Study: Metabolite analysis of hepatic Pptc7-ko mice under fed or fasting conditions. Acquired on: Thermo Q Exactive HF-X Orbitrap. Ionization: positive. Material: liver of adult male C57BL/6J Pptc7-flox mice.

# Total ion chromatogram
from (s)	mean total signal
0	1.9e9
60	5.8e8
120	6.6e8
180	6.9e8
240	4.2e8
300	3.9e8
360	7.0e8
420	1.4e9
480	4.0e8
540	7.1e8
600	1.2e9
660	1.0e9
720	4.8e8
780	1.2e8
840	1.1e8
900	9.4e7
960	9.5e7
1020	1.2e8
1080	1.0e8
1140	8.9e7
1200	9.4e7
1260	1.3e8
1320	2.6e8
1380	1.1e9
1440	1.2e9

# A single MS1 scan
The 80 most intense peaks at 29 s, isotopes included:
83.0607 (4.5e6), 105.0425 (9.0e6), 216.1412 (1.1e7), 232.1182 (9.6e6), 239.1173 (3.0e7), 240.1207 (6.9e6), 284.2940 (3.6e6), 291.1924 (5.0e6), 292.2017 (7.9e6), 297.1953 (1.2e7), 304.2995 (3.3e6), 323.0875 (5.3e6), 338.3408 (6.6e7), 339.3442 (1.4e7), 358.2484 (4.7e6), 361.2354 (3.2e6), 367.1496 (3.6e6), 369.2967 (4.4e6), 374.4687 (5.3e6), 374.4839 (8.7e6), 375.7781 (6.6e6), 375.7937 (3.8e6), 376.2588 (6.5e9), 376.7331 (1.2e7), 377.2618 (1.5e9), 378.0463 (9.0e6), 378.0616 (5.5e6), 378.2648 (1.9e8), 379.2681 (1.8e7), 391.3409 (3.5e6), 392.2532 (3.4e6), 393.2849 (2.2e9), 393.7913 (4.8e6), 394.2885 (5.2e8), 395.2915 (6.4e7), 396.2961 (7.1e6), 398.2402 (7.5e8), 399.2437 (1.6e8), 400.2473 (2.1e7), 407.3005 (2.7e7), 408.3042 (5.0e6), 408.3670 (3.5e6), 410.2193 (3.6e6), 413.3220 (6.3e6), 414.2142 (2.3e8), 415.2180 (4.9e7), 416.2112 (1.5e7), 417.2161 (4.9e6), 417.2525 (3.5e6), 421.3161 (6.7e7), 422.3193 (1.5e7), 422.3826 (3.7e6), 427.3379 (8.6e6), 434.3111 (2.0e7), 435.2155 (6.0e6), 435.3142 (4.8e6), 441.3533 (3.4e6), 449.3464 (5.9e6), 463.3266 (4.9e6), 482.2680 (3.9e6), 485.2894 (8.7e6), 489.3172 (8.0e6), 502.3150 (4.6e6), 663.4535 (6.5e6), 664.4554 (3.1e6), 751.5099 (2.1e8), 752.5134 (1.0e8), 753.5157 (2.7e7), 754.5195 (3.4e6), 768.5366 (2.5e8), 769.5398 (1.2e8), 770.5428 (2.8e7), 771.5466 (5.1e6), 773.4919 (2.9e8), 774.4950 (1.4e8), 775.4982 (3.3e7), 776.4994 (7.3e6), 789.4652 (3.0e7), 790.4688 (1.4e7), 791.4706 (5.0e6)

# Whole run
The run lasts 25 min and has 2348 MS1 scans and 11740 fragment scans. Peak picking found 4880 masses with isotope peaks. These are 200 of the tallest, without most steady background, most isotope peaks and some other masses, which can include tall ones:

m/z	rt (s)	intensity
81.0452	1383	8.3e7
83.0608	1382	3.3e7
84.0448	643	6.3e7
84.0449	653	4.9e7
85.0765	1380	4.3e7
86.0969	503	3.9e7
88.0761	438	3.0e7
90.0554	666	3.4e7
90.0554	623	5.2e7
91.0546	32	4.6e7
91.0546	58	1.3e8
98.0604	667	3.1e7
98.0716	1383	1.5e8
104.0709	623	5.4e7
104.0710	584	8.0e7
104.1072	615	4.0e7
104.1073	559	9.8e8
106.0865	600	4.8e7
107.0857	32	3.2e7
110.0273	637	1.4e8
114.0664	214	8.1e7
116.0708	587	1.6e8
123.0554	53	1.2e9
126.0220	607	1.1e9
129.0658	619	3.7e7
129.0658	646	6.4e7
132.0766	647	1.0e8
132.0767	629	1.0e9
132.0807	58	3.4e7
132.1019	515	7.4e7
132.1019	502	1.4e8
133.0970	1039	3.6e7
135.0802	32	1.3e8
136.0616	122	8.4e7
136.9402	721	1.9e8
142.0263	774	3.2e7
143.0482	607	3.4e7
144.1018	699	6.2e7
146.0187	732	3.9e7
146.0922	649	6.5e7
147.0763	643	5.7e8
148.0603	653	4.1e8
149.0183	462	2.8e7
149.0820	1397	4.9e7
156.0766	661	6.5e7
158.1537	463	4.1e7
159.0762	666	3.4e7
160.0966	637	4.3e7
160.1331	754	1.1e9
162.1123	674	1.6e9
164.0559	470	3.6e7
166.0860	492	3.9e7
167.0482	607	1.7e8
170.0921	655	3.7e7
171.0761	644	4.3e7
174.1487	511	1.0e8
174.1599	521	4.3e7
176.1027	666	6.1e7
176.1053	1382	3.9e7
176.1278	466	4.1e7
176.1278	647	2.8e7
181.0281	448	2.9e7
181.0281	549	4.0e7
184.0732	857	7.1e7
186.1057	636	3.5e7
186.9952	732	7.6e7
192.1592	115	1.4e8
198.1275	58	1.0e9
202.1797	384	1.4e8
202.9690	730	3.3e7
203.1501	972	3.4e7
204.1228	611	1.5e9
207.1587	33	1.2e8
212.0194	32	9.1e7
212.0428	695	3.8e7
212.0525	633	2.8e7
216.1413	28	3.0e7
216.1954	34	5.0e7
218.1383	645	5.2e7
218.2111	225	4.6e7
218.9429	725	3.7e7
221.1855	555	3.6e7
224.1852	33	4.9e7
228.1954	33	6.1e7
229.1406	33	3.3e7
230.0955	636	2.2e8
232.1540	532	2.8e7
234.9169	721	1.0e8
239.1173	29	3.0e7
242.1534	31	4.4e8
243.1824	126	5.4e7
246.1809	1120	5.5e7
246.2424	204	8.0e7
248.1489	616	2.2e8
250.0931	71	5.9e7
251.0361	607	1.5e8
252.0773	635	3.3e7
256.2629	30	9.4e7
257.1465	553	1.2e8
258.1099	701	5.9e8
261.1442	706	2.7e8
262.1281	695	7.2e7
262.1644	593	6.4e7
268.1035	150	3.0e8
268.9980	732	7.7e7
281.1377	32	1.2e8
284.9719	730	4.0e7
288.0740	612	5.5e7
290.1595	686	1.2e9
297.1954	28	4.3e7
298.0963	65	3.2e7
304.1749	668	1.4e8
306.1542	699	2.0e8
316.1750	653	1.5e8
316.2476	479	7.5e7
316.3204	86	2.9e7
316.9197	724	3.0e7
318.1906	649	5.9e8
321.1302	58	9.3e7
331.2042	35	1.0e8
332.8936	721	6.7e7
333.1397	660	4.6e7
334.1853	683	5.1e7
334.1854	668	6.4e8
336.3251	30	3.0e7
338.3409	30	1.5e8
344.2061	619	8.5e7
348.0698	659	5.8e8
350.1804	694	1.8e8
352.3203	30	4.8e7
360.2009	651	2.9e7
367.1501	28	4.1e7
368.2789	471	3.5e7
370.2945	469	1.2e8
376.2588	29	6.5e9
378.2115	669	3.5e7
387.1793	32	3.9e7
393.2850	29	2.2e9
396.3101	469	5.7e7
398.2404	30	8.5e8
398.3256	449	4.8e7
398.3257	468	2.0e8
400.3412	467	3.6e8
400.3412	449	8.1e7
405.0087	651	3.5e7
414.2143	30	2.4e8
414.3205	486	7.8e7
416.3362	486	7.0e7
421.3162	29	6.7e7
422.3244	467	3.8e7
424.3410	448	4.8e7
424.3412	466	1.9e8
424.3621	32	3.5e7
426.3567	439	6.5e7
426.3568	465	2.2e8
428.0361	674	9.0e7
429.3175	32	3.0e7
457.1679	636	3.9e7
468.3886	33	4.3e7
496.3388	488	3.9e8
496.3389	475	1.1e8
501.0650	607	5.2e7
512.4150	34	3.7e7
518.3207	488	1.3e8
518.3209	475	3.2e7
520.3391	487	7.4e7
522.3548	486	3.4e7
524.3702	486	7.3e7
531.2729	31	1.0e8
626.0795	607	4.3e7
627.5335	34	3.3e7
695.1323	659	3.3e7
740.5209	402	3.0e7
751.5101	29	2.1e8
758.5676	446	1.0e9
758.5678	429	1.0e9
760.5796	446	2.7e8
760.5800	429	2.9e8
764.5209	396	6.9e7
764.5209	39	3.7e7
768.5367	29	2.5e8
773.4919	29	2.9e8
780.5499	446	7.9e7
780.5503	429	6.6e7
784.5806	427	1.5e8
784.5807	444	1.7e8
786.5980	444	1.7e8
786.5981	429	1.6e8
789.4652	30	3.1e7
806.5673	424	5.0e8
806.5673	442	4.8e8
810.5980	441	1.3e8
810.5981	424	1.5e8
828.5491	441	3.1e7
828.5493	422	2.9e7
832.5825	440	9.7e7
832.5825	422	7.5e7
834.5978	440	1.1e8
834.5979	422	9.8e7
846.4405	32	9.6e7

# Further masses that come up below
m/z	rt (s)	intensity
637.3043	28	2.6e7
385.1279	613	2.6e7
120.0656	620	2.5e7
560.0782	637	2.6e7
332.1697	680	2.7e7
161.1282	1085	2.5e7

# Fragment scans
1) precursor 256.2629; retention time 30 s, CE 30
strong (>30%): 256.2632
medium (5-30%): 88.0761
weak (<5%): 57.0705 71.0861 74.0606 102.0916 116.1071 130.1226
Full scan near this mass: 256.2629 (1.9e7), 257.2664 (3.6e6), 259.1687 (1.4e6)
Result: [M+H]+, C16H33NO, CCCCCCCCCCCCCCCC(N)=O, Palmitamide [level 2] Lipid shorthand: FA 16:0 amide. Chain, branch and double-bond positions are not determined.
Assigned peaks:
- 256.2632 C16H34NO+ precursor
- 130.1226 C7H16NO+
- 116.1071 C6H14NO+
- 102.0916 C5H12NO+
- 88.0761 C4H10NO+
- 74.0606 C3H8NO+
- 71.0861 C5H11+
- 57.0705 C4H9+

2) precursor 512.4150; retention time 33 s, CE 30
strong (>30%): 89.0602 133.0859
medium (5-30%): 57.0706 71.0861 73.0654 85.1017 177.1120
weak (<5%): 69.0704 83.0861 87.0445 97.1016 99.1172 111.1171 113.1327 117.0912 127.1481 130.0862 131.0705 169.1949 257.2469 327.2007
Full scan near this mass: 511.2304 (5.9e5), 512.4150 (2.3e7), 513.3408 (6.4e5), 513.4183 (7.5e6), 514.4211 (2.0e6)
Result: Tentatively Dodecylheptaglycol, CCCCCCCCCCCCOCCOCCOCCOCCOCCOCCOCCO or a related isomer (C26H54O8, [M+NH4]+). (p = 0.54).
Assigned peaks:
- 177.1120 C8H17O4+
- 133.0859 C6H13O3+
- 117.0912 C6H13O2+
- 99.1172 C7H15+
- 89.0602 C4H9O2+
- 85.1017 C6H13+
- 73.0654 C4H9O+
- 71.0861 C5H11+
- 57.0706 C4H9+

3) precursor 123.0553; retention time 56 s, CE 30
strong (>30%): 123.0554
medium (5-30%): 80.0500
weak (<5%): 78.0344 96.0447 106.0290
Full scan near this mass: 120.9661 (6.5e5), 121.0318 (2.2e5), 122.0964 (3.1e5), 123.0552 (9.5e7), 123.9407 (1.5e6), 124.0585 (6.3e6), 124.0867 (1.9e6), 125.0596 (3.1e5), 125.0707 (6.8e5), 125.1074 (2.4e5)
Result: Likely Nicotinamide, NC(=O)c1cccnc1 or a close isomer (C6H6N2O, [M+H]+). (p = 0.73). Likely class: Pyridines and derivatives.
Assigned peaks:
- 123.0554 C6H7N2O+ precursor
- 106.0290 C6H4NO+ (NH3 lost)
- 96.0447 C5H6NO+ (HCN lost)
- 80.0500 C5H6N+ (HNCO lost)
- 78.0344 C5H4N+ (CH3NO lost)
Structure candidates for C6H6N2O [M+H]+, most likely first:
- Nicotinamide, NC(=O)c1cccnc1, p=45%
- other, p=55%

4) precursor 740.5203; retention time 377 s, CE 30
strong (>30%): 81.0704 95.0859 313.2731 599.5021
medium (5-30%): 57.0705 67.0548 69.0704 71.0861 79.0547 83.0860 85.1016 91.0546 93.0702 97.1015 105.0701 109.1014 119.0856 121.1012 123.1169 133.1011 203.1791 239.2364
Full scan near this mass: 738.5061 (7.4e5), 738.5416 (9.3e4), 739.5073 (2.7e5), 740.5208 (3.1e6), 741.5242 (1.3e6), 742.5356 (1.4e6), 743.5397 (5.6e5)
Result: Level 3: PE 36:4 | C41H74NO8P | [M+H]+. Sum composition; the individual chains are not resolved.
Assigned peaks:
- 599.5021 C39H67O4+
- 313.2731 C19H37O3+
- 239.2364 C16H31O+
- 203.1791 C15H23+
- 133.1011 C10H13+
- 123.1169 C9H15+
- 121.1012 C9H13+
- 119.0856 C9H11+
- 109.1014 C8H13+
- 105.0701 C8H9+
- 97.1015 C7H13+
- 95.0859 C7H11+
- 93.0702 C7H9+
- 91.0546 C7H7+
- 85.1016 C6H13+
- 83.0860 C6H11+
- 81.0704 C6H9+
- 79.0547 C6H7+
- 71.0861 C5H11+
- 69.0704 C5H9+
- 67.0548 C5H7+
- 57.0705 C4H9+

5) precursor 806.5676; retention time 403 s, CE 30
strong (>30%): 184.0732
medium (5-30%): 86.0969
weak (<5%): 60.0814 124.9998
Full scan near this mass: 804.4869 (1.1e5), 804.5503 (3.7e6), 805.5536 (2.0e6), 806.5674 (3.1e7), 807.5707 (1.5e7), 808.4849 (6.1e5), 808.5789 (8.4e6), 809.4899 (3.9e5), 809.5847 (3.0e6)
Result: [M+H]+ of PC 38:6, C46H80NO8P. (p = 0.97).
Assigned peaks:
- 184.0732 C5H15NO4P+
- 86.0969 C5H12N+

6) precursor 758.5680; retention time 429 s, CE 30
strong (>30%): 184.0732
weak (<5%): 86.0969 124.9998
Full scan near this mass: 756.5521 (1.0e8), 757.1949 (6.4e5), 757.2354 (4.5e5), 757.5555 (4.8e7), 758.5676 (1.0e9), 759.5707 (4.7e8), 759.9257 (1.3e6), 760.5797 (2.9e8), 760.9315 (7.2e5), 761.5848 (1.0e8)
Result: [M+H]+ of PC 34:2, C42H80NO8P. (p = 0.99).
Assigned peaks:
- 184.0732 C5H15NO4P+
- 86.0969 C5H12N+

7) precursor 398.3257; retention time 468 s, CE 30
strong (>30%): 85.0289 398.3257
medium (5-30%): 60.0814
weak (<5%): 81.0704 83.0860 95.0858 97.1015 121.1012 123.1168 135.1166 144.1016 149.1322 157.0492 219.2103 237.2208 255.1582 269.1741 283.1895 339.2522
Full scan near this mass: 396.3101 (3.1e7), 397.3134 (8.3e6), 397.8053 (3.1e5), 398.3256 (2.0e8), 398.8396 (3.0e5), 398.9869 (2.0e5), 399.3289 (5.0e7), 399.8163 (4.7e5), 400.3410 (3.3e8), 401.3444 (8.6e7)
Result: Fragments are those of a acylcarnitine. Mass fits CAR 16:1, C23H43NO4, as [M+H]+.
Assigned peaks:
- 398.3257 C23H44NO4+ precursor
- 144.1016 C7H14NO2+
- 85.0289 C4H5O2+
- 60.0814 C3H10N+

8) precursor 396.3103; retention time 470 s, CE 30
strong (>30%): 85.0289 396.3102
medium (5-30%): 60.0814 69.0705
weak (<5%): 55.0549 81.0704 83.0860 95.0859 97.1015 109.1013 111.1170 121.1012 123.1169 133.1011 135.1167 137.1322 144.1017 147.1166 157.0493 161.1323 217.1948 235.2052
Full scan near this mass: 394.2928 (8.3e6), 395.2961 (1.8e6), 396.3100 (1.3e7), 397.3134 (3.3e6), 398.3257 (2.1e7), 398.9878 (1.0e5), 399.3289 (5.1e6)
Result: Lipid: CAR 16:2 (C23H41NO4, [M+H]+).
Assigned peaks:
- 396.3102 C23H42NO4+ precursor
- 144.1017 C7H14NO2+
- 85.0289 C4H5O2+
- 69.0705 C5H9+
- 60.0814 C3H10N+

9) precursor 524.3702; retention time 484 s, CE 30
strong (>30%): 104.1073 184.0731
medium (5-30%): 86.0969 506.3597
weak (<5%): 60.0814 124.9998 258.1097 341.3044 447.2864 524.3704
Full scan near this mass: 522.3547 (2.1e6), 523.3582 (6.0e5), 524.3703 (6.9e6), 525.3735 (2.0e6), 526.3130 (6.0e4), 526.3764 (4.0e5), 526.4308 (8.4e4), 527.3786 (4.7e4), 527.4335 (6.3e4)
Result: LPC 18:0, C26H54NO7P, [M+H]+; lysophosphatidylcholine by its class-specific fragments. The spectrum gives chain length, not branching or attachment site.
Assigned peaks:
- 524.3704 C26H55NO7P+ precursor
- 506.3597 C26H53NO6P+ (H2O lost)
- 184.0731 C5H15NO4P+
- 104.1073 C5H14NO+
- 86.0969 C5H12N+

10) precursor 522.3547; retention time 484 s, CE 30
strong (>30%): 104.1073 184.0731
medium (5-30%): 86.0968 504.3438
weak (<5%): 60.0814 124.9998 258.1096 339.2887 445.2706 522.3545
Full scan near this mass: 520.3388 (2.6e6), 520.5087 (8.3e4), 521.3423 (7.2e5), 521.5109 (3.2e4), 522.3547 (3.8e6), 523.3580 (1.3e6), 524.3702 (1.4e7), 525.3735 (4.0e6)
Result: Fragments are those of a lysophosphatidylcholine. Mass fits LPC 18:1, C26H52NO7P, as [M+H]+.
Assigned peaks:
- 522.3545 C26H53NO7P+ precursor
- 504.3438 C26H51NO6P+ (H2O lost)
- 184.0731 C5H15NO4P+
- 104.1073 C5H14NO+
- 86.0968 C5H12N+

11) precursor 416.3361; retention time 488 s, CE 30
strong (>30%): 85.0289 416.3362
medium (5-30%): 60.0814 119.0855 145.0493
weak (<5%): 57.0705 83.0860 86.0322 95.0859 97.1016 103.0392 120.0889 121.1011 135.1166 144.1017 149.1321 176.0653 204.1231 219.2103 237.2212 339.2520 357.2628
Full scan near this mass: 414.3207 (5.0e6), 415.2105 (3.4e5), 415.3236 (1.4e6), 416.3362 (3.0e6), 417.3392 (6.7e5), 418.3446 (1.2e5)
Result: Lipid: CAR 16:0;O (C23H45NO5, [M+H]+).
Assigned peaks:
- 416.3362 C23H46NO5+ precursor
- 219.2103 C16H27+
- 145.0493 C6H9O4+
- 144.1017 C7H14NO2+
- 119.0855 C9H11+
- 103.0392 C4H7O3+
- 85.0289 C4H5O2+
- 60.0814 C3H10N+

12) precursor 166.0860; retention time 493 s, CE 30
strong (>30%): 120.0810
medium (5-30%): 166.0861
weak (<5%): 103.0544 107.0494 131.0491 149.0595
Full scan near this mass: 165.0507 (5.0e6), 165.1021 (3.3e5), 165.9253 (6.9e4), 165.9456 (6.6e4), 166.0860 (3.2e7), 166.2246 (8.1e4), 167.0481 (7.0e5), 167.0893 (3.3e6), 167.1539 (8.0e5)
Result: [M+H]+ of Phenylalanine (C9H11NO2); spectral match. c1(CC(N)C(=O)O)ccccc1.
Assigned peaks:
- 166.0861 C9H12NO2+ precursor
- 149.0595 C9H9O2+ (NH3 lost)
- 131.0491 C9H7O+ (H2O + NH3 lost)
- 120.0810 C8H10N+ (CH2O2 lost)
- 107.0494 C7H7O+ (C2H5NO lost)
- 103.0544 C8H7+ (CH5NO2 lost)

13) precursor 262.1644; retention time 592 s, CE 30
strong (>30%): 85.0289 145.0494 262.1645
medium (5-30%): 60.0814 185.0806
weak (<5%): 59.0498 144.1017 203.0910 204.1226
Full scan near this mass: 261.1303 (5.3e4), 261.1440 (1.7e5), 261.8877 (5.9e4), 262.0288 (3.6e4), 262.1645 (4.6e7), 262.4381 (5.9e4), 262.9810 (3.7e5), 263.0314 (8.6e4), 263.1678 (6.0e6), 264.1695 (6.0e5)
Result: acylcarnitine; CAR 5:0;O; C12H23NO5; [M+H]+. The places of the oxygens and of any double bond are not determined.
Assigned peaks:
- 262.1645 C12H24NO5+ precursor
- 185.0806 C9H13O4+
- 145.0494 C6H9O4+
- 144.1017 C7H14NO2+
- 85.0289 C4H5O2+
- 60.0814 C3H10N+

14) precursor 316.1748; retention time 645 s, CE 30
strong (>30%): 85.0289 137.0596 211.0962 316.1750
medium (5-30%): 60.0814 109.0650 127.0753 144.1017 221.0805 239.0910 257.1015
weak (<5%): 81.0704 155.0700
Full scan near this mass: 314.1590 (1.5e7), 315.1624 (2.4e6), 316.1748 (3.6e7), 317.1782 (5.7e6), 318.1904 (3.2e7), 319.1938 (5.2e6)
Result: Fragments are those of a acylcarnitine. Mass fits CAR 8:2;O2, C15H25NO6, as [M+H]+. The places of the oxygens and of any double bond are not determined.
Assigned peaks:
- 316.1750 C15H26NO6+ precursor
- 257.1015 C12H17O6+ (C3H9N lost)
- 239.0910 C12H15O5+
- 221.0805 C12H13O4+
- 211.0962 C11H15O4+
- 144.1017 C7H14NO2+
- 137.0596 C8H9O2+
- 127.0753 C7H11O2+
- 109.0650 C7H9O+
- 85.0289 C4H5O2+
- 81.0704 C6H9+
- 60.0814 C3H10N+

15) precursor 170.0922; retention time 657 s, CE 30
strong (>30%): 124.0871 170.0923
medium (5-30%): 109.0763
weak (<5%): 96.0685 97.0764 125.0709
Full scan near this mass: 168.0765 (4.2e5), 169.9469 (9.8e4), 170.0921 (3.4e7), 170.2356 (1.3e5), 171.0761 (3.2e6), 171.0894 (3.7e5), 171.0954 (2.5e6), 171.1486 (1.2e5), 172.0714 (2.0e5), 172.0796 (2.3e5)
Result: [M+H]+ of C7H11N3O2, probably 1-Methyl-L-histidine, Cn1cnc(CC(N)C(=O)O)c1. (p = 0.75).
Assigned peaks:
- 170.0923 C7H12N3O2+ precursor
- 124.0871 C6H10N3+ (CH2O2 lost)
- 109.0763 C6H9N2+ (CH3NO2 lost)
Structure candidates for C7H11N3O2 [M+H]+, most likely first:
- 1-Methyl-L-histidine, Cn1cnc(CC(N)C(=O)O)c1, p=75%
- 2-amino-3-(2-methyl-1H-imidazol-5-yl)propanoic acid, Cc1ncc(CC(N)C(=O)O)[nH]1, p=3%
- other, p=22%

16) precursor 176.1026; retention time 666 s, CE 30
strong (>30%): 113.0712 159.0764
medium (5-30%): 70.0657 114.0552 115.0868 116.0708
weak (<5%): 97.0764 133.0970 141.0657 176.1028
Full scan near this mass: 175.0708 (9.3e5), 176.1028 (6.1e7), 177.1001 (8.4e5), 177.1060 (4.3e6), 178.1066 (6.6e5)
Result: Neutral formula C6H13N3O3 ([M+H]+); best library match Citrulline, SMILES NC(=O)NCCCC(N)C(=O)O.
Assigned peaks:
- 176.1028 C6H14N3O3+ precursor
- 159.0764 C6H11N2O3+ (NH3 lost)
- 133.0970 C5H13N2O2+ (HNCO lost)
- 116.0708 C5H10NO2+ from *CCCC(N)C(=O)O
- 115.0868 C5H11N2O+ (CH3NO2 lost)
- 114.0552 C5H8NO2+ (CH6N2O lost)
- 113.0712 C5H9N2O+ (CH5NO2 lost)
- 70.0657 C4H8N+

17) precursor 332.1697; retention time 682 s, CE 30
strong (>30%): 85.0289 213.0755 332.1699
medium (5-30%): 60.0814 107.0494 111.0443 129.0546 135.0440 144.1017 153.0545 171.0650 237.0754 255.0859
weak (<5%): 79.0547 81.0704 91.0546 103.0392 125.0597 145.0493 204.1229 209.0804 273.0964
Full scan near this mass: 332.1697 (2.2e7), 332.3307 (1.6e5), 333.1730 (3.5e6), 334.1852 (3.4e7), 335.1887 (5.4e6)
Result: Probably CAR 8:2;O3, C15H25NO7, as [M+H]+. (p = 0.75).
Assigned peaks:
- 332.1699 C15H26NO7+ precursor
- 255.0859 C12H15O6+
- 237.0754 C12H13O5+
- 213.0755 C10H13O5+
- 171.0650 C8H11O4+
- 153.0545 C8H9O3+
- 145.0493 C6H9O4+
- 144.1017 C7H14NO2+
- 135.0440 C8H7O2+
- 129.0546 C6H9O3+
- 125.0597 C7H9O2+
- 111.0443 C6H7O2+
- 107.0494 C7H7O+
- 103.0392 C4H7O3+
- 85.0289 C4H5O2+
- 60.0814 C3H10N+

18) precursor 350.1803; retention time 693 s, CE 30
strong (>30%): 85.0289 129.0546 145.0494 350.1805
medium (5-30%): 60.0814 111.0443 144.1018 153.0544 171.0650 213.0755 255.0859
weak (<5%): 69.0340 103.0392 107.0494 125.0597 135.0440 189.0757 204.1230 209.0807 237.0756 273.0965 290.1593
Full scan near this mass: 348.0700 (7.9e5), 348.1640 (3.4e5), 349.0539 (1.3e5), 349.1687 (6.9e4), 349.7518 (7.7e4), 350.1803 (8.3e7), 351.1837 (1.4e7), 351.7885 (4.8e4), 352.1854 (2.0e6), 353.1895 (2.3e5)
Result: Tentatively the lipid CAR 8:1;O4 (C15H27NO8, [M+H]+). (p = 0.64).
Assigned peaks:
- 350.1805 C15H28NO8+ precursor
- 273.0965 C12H17O7+
- 255.0859 C12H15O6+
- 171.0650 C8H11O4+
- 153.0544 C8H9O3+
- 145.0494 C6H9O4+
- 144.1018 C7H14NO2+
- 135.0440 C8H7O2+
- 129.0546 C6H9O3+
- 111.0443 C6H7O2+
- 107.0494 C7H7O+
- 85.0289 C4H5O2+
- 60.0814 C3H10N+

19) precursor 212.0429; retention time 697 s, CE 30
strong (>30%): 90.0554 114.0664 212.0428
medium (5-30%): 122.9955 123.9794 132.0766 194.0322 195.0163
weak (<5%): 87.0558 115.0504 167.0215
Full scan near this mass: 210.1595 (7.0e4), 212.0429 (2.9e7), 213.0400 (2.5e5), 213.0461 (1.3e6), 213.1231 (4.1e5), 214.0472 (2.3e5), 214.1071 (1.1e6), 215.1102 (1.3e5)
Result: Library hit: Phosphocreatine; C4H10N3O5P; [M+H]+; CN(CC(=O)O)C(=N)NP(=O)(O)O.
Assigned peaks:
- 212.0428 C4H11N3O5P+ precursor
- 195.0163 C4H8N2O5P+ (NH3 lost)
- 194.0322 C4H9N3O4P+ (H2O lost)
- 167.0215 C3H8N2O4P+ (CH3NO lost)
- 132.0766 C4H10N3O2+ from *NC(=N)N(C)CC(=O)O
- 123.9794 CH3NO4P+ (C3H8N2O lost)
- 115.0504 C4H7N2O2+ from *C(=N)N(C)CC(=O)O
- 114.0664 C4H8N3O+ (H3PO4 lost)
- 90.0554 C3H8NO2+
- 87.0558 C3H7N2O+

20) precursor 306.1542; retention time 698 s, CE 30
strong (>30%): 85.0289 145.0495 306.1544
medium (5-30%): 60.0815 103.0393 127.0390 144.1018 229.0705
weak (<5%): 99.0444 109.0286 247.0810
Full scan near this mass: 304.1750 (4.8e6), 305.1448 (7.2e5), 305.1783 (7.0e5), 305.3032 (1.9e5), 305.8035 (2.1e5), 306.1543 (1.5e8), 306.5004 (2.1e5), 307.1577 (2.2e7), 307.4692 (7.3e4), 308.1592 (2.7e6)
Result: Probably CAR 6:1;O3, C13H23NO7, as [M+H]+. (p = 0.85).
Assigned peaks:
- 306.1544 C13H24NO7+ precursor
- 229.0705 C10H13O6+
- 145.0495 C6H9O4+
- 144.1018 C7H14NO2+
- 127.0390 C6H7O3+
- 103.0393 C4H7O3+
- 85.0289 C4H5O2+
- 60.0815 C3H10N+

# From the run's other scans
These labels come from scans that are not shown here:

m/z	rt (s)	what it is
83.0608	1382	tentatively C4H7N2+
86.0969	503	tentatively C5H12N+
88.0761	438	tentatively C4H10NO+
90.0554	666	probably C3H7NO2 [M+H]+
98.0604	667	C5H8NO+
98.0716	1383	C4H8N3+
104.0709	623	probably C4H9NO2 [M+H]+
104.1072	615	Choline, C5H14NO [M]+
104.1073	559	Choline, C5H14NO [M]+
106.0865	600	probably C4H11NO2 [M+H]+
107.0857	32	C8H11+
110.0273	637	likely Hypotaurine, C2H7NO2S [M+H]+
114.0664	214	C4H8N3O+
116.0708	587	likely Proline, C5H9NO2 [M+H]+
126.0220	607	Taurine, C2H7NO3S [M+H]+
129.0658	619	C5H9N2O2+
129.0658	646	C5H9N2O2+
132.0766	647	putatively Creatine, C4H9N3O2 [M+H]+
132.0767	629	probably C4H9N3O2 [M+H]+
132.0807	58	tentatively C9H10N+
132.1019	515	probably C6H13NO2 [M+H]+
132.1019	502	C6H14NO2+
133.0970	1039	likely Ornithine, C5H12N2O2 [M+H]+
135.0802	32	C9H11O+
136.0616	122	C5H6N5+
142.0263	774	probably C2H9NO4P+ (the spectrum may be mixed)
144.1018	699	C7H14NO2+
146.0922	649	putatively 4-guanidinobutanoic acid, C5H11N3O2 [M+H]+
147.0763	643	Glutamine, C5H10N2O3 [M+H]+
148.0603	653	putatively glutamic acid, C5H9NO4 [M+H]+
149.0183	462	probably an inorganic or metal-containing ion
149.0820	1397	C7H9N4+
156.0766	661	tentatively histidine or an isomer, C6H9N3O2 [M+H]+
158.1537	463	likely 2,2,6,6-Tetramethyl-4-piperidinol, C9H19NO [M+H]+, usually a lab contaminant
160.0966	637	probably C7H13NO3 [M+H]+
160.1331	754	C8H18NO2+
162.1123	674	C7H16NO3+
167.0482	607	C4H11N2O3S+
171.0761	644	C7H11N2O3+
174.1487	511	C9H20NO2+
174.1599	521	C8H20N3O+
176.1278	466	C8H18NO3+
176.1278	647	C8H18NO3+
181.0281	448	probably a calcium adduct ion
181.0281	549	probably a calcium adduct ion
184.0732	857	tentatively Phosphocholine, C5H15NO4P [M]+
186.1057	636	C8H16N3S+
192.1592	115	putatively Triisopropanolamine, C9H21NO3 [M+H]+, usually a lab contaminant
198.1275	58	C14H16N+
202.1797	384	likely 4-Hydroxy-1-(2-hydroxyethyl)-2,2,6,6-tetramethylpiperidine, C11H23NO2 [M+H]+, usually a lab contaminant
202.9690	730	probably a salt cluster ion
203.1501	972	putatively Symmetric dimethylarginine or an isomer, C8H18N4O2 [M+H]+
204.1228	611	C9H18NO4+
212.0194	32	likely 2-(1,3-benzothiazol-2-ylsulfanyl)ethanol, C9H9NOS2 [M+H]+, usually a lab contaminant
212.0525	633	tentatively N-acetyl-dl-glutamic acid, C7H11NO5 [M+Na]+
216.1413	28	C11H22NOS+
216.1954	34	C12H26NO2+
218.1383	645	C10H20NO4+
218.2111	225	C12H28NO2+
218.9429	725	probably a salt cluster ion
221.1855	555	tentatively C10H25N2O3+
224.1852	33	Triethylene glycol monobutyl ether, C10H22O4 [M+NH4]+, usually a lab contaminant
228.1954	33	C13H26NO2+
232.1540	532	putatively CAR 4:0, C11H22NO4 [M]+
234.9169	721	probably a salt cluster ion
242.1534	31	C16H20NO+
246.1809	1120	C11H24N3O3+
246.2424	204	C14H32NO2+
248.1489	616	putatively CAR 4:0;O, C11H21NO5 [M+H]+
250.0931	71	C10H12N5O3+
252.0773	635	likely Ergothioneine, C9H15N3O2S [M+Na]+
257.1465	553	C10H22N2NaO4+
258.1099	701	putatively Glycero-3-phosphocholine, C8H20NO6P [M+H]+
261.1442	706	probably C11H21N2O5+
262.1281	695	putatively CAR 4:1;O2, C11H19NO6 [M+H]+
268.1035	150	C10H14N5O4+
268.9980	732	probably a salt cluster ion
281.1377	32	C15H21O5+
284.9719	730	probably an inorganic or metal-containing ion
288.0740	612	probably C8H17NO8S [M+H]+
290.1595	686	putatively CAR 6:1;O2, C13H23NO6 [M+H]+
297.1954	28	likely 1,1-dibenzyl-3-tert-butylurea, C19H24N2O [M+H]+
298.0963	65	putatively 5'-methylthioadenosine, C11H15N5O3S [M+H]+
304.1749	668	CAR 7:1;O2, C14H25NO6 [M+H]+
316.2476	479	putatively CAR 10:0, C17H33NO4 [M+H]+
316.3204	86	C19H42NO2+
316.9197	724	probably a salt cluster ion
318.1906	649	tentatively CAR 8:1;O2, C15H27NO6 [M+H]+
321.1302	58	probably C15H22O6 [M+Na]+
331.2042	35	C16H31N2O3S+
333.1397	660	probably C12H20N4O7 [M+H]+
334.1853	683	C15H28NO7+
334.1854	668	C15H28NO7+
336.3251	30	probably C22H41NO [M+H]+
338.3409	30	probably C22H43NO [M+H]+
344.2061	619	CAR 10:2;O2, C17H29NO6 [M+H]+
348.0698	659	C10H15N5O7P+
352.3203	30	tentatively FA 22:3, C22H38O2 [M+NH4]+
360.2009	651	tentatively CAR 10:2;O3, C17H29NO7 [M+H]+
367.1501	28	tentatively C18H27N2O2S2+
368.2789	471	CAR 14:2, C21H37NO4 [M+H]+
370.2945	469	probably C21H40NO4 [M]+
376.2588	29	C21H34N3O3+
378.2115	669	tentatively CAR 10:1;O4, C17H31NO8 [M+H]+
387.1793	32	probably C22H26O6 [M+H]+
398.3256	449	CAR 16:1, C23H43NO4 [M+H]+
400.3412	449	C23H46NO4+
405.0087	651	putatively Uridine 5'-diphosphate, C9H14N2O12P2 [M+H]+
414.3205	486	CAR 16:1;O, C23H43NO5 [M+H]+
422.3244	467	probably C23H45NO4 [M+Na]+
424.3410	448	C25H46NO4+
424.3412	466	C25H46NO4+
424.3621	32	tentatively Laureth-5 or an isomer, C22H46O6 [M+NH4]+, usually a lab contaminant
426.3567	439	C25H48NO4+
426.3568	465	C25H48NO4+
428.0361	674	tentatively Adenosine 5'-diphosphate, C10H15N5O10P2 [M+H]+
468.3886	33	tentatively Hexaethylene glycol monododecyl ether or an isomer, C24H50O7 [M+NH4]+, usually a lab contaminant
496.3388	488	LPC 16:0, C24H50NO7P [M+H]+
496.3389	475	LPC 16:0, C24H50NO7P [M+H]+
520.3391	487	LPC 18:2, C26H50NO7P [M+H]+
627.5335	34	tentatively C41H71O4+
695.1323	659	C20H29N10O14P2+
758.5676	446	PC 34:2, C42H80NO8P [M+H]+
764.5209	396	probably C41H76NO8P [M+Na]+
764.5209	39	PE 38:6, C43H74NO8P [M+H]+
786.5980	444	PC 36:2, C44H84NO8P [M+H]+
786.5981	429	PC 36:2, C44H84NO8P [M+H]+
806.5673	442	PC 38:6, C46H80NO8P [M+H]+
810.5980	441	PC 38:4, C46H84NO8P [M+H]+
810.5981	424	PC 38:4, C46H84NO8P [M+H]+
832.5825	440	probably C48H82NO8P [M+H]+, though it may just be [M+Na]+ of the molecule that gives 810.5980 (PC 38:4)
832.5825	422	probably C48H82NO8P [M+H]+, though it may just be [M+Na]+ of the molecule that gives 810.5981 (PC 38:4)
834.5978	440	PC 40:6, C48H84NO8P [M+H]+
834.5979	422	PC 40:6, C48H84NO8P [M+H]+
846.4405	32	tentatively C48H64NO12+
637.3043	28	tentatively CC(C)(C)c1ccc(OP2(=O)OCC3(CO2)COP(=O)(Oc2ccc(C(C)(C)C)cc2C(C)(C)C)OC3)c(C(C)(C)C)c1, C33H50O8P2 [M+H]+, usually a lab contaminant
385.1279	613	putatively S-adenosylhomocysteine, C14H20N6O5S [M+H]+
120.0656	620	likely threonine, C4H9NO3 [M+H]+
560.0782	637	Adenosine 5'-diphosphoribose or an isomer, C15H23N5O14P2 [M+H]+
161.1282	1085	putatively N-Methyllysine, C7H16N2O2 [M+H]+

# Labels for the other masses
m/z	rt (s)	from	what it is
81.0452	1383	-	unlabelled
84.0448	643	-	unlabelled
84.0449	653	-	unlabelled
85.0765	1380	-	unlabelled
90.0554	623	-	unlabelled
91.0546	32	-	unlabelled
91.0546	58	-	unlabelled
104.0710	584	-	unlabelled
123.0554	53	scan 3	likely Nicotinamide or an isomer, C6H6N2O [M+H]+
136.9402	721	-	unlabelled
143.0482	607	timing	probably [M+NH4]+ of the molecule that gives 126.0220 (Taurine)
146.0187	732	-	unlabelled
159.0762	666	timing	probably [M+H-NH3]+ of the molecule that gives 176.1027 (putatively Citrulline)
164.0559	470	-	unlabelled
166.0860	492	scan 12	putatively Phenylalanine, C9H11NO2 [M+H]+
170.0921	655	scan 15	likely 1-Methyl-L-histidine, C7H11N3O2 [M+H]+
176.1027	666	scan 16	putatively Citrulline, C6H13N3O3 [M+H]+
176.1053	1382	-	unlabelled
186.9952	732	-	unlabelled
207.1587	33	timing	probably [M+H]+ of the molecule that gives 224.1852 (Triethylene glycol monobutyl ether), usually a lab contaminant
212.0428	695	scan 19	putatively Phosphocreatine, C4H10N3O5P [M+H]+
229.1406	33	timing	probably [M+Na]+ of the molecule that gives 224.1852 (Triethylene glycol monobutyl ether), usually a lab contaminant
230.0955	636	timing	probably [M+H]+ of the molecule that gives 252.0773 (likely Ergothioneine)
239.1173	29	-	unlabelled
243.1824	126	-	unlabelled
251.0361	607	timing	probably [2M+H]+ of the molecule that gives 126.0220 (Taurine)
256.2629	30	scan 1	putatively Palmitamide or an isomer, C16H33NO [M+H]+, usually a lab contaminant
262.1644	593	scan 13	CAR 5:0;O, C12H23NO5 [M+H]+
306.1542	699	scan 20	likely CAR 6:1;O3, C13H23NO7 [M+H]+
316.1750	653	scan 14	CAR 8:2;O2, C15H25NO6 [M+H]+
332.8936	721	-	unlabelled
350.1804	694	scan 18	tentatively CAR 8:1;O4, C15H27NO8 [M+H]+
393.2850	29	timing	probably [M+NH4]+ of the molecule that gives 376.2588 (C21H33N3O3)
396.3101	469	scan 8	CAR 16:2, C23H41NO4 [M+H]+
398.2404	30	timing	probably [M+Na]+ of the molecule that gives 376.2588 (C21H33N3O3)
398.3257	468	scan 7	CAR 16:1, C23H43NO4 [M+H]+
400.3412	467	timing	probably [M+H]+ of the molecule that gives 422.3244 (C23H45NO4)
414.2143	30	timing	probably [M+K]+ of the molecule that gives 376.2588 (C21H33N3O3)
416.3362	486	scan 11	CAR 16:0;O, C23H45NO5 [M+H]+
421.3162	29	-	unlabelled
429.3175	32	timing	probably [M+Na]+ of the molecule that gives 424.3621 (tentatively Laureth-5 or an isomer), usually a lab contaminant
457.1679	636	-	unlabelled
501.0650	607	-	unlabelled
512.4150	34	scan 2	tentatively Dodecylheptaglycol or an isomer, C26H54O8 [M+NH4]+, usually a lab contaminant
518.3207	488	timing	probably [M+Na]+ of the molecule that gives 496.3388 (LPC 16:0)
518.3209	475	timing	probably [M+Na]+ of the molecule that gives 496.3389 (LPC 16:0)
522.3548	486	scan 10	LPC 18:1, C26H52NO7P [M+H]+
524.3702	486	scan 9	LPC 18:0, C26H54NO7P [M+H]+
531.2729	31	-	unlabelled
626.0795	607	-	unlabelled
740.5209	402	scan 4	PE 36:4, C41H74NO8P [M+H]+
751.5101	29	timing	probably [2M+H]+ of the molecule that gives 376.2588 (C21H33N3O3)
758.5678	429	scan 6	PC 34:2, C42H80NO8P [M+H]+
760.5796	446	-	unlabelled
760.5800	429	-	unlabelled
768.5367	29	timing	probably [2M+NH4]+ of the molecule that gives 376.2588 (C21H33N3O3)
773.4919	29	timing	probably [2M+Na]+ of the molecule that gives 376.2588 (C21H33N3O3)
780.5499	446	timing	probably [M+Na]+ of the molecule that gives 758.5676 (PC 34:2)
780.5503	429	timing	probably [M+Na]+ of the molecule that gives 758.5678 (PC 34:2)
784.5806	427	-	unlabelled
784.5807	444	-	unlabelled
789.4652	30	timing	probably [2M+K]+ of the molecule that gives 376.2588 (C21H33N3O3)
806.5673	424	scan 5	PC 38:6, C46H80NO8P [M+H]+
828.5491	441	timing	probably [M+Na]+ of the molecule that gives 806.5673 (PC 38:6)
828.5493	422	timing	probably [M+Na]+ of the molecule that gives 806.5673 (PC 38:6)
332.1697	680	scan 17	likely CAR 8:2;O3, C15H25NO7 [M+H]+

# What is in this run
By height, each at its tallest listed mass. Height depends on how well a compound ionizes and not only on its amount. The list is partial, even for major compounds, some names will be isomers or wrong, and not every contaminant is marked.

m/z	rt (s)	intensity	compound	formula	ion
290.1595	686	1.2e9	putatively CAR 6:1;O2	C13H23NO6	[M+H]+
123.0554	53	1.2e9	likely Nicotinamide or an isomer	C6H6N2O	[M+H]+
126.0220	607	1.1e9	Taurine	C2H7NO3S	[M+H]+
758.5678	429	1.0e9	PC 34:2	C42H80NO8P	[M+H]+
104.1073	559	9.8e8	Choline	C5H14NO	[M]+
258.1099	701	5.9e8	putatively Glycero-3-phosphocholine	C8H20NO6P	[M+H]+
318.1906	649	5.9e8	tentatively CAR 8:1;O2	C15H27NO6	[M+H]+
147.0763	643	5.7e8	Glutamine	C5H10N2O3	[M+H]+
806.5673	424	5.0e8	PC 38:6	C46H80NO8P	[M+H]+
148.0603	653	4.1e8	putatively glutamic acid	C5H9NO4	[M+H]+
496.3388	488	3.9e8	LPC 16:0	C24H50NO7P	[M+H]+
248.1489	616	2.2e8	putatively CAR 4:0;O	C11H21NO5	[M+H]+
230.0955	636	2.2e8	likely Ergothioneine	C9H15N3O2S	probably [M+H]+
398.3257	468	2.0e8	CAR 16:1	C23H43NO4	[M+H]+
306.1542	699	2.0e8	likely CAR 6:1;O3	C13H23NO7	[M+H]+
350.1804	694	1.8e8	tentatively CAR 8:1;O4	C15H27NO8	[M+H]+
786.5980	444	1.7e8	PC 36:2	C44H84NO8P	[M+H]+
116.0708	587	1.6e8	likely Proline	C5H9NO2	[M+H]+
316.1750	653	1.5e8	CAR 8:2;O2	C15H25NO6	[M+H]+
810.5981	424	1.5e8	PC 38:4	C46H84NO8P	[M+H]+
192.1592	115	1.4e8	putatively Triisopropanolamine, usually a lab contaminant	C9H21NO3	[M+H]+
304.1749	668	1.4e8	CAR 7:1;O2	C14H25NO6	[M+H]+
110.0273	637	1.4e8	likely Hypotaurine	C2H7NO2S	[M+H]+
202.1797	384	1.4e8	likely 4-Hydroxy-1-(2-hydroxyethyl)-2,2,6,6-tetramethylpiperidine, usually a lab contaminant	C11H23NO2	[M+H]+
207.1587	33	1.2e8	Triethylene glycol monobutyl ether, usually a lab contaminant	C10H22O4	probably [M+H]+
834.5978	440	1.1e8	PC 40:6	C48H84NO8P	[M+H]+
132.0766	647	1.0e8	putatively Creatine	C4H9N3O2	[M+H]+
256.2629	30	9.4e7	putatively Palmitamide or an isomer, usually a lab contaminant	C16H33NO	[M+H]+
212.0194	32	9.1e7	likely 2-(1,3-benzothiazol-2-ylsulfanyl)ethanol, usually a lab contaminant	C9H9NOS2	[M+H]+
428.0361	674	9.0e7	tentatively Adenosine 5'-diphosphate	C10H15N5O10P2	[M+H]+
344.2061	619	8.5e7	CAR 10:2;O2	C17H29NO6	[M+H]+
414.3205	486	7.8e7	CAR 16:1;O	C23H43NO5	[M+H]+
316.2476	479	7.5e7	putatively CAR 10:0	C17H33NO4	[M+H]+
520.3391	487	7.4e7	LPC 18:2	C26H50NO7P	[M+H]+
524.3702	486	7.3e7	LPC 18:0	C26H54NO7P	[M+H]+
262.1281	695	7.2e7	putatively CAR 4:1;O2	C11H19NO6	[M+H]+
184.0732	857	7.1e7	tentatively Phosphocholine	C5H15NO4P	[M]+
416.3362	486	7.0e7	CAR 16:0;O	C23H45NO5	[M+H]+
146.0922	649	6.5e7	putatively 4-guanidinobutanoic acid	C5H11N3O2	[M+H]+
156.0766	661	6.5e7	tentatively histidine or an isomer	C6H9N3O2	[M+H]+
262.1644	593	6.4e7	CAR 5:0;O	C12H23NO5	[M+H]+
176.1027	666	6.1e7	putatively Citrulline	C6H13N3O3	[M+H]+
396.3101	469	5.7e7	CAR 16:2	C23H41NO4	[M+H]+
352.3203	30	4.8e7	tentatively FA 22:3	C22H38O2	[M+NH4]+
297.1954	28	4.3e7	likely 1,1-dibenzyl-3-tert-butylurea	C19H24N2O	[M+H]+
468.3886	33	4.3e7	tentatively Hexaethylene glycol monododecyl ether or an isomer, usually a lab contaminant	C24H50O7	[M+NH4]+
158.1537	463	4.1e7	likely 2,2,6,6-Tetramethyl-4-piperidinol, usually a lab contaminant	C9H19NO	[M+H]+
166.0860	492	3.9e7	putatively Phenylalanine	C9H11NO2	[M+H]+
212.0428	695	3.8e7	putatively Phosphocreatine	C4H10N3O5P	[M+H]+
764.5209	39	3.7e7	PE 38:6	C43H74NO8P	[M+H]+
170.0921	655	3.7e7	likely 1-Methyl-L-histidine	C7H11N3O2	[M+H]+
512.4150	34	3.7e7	tentatively Dodecylheptaglycol or an isomer, usually a lab contaminant	C26H54O8	[M+NH4]+
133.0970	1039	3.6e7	likely Ornithine	C5H12N2O2	[M+H]+
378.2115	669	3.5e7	tentatively CAR 10:1;O4	C17H31NO8	[M+H]+
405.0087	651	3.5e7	putatively Uridine 5'-diphosphate	C9H14N2O12P2	[M+H]+
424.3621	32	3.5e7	tentatively Laureth-5 or an isomer, usually a lab contaminant	C22H46O6	[M+NH4]+
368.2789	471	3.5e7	CAR 14:2	C21H37NO4	[M+H]+
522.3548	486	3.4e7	LPC 18:1	C26H52NO7P	[M+H]+
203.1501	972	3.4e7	putatively Symmetric dimethylarginine or an isomer	C8H18N4O2	[M+H]+
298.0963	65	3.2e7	putatively 5'-methylthioadenosine	C11H15N5O3S	[M+H]+
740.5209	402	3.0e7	PE 36:4	C41H74NO8P	[M+H]+
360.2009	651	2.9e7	tentatively CAR 10:2;O3	C17H29NO7	[M+H]+
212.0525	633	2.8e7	tentatively N-acetyl-dl-glutamic acid	C7H11NO5	[M+Na]+
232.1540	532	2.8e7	putatively CAR 4:0	C11H22NO4	[M]+
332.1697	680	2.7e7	likely CAR 8:2;O3	C15H25NO7	[M+H]+
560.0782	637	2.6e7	Adenosine 5'-diphosphoribose or an isomer	C15H23N5O14P2	[M+H]+
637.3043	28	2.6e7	tentatively CC(C)(C)c1ccc(OP2(=O)OCC3(CO2)COP(=O)(Oc2ccc(C(C)(C)C)cc2C(C)(C)C)OC3)c(C(C)(C)C)c1, usually a lab contaminant	C33H50O8P2	[M+H]+
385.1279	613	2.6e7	putatively S-adenosylhomocysteine	C14H20N6O5S	[M+H]+
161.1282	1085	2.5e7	putatively N-Methyllysine	C7H16N2O2	[M+H]+
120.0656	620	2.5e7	likely threonine	C4H9NO3	[M+H]+

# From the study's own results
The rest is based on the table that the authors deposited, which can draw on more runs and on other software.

Title: Polar metabolites in mouse liver (HILIC positive mode), wild-type and hepatic Pptc7 knockout, fed and fasted

Livers were taken from adult male C57BL/6J mice in which Pptc7 had been deleted in hepatocytes with a Cre-expressing AAV8 vector, or from control mice given empty vector. Some mice were fasted for 18 hours and others were left fed. PPTC7 is a mitochondrial matrix phosphatase that also helps degrade the mitophagy receptors BNIP3 and NIX, so losing it drives excess mitophagy and loss of mitochondria. This page pools all genotypes and feeding states to describe a targeted panel of amino acids and redox cofactors measured in positive ion mode.

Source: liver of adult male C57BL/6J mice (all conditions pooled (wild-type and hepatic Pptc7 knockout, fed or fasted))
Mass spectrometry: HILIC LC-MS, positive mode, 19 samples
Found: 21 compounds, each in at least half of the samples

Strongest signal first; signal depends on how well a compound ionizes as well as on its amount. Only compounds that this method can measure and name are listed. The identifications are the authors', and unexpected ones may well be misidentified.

rank	compound
1	Valine
2	Glutamine
3	Glutamic acid
4	Proline
5	Isoleucine
6	Alanine
7	Lysine
8	Leucine
9	NAD+
10	Phenylalanine
11	Histidine
12	Threonine
13	Aspartic acid
14	Glycine
15	Asparagine
16	Serine
17	NADH
18	Tyrosine
19	Acetyl-CoA
20	Arginine
21	Cystine

The panel is mostly free amino acids, with NAD+, NADH and acetyl-CoA as the cofactors. Signal intensities depend on how well each compound ionizes, so the order reflects detector response as much as concentration. Arginine and cystine sit at the bottom, which fits the high arginase activity of liver and the low free cystine within cells.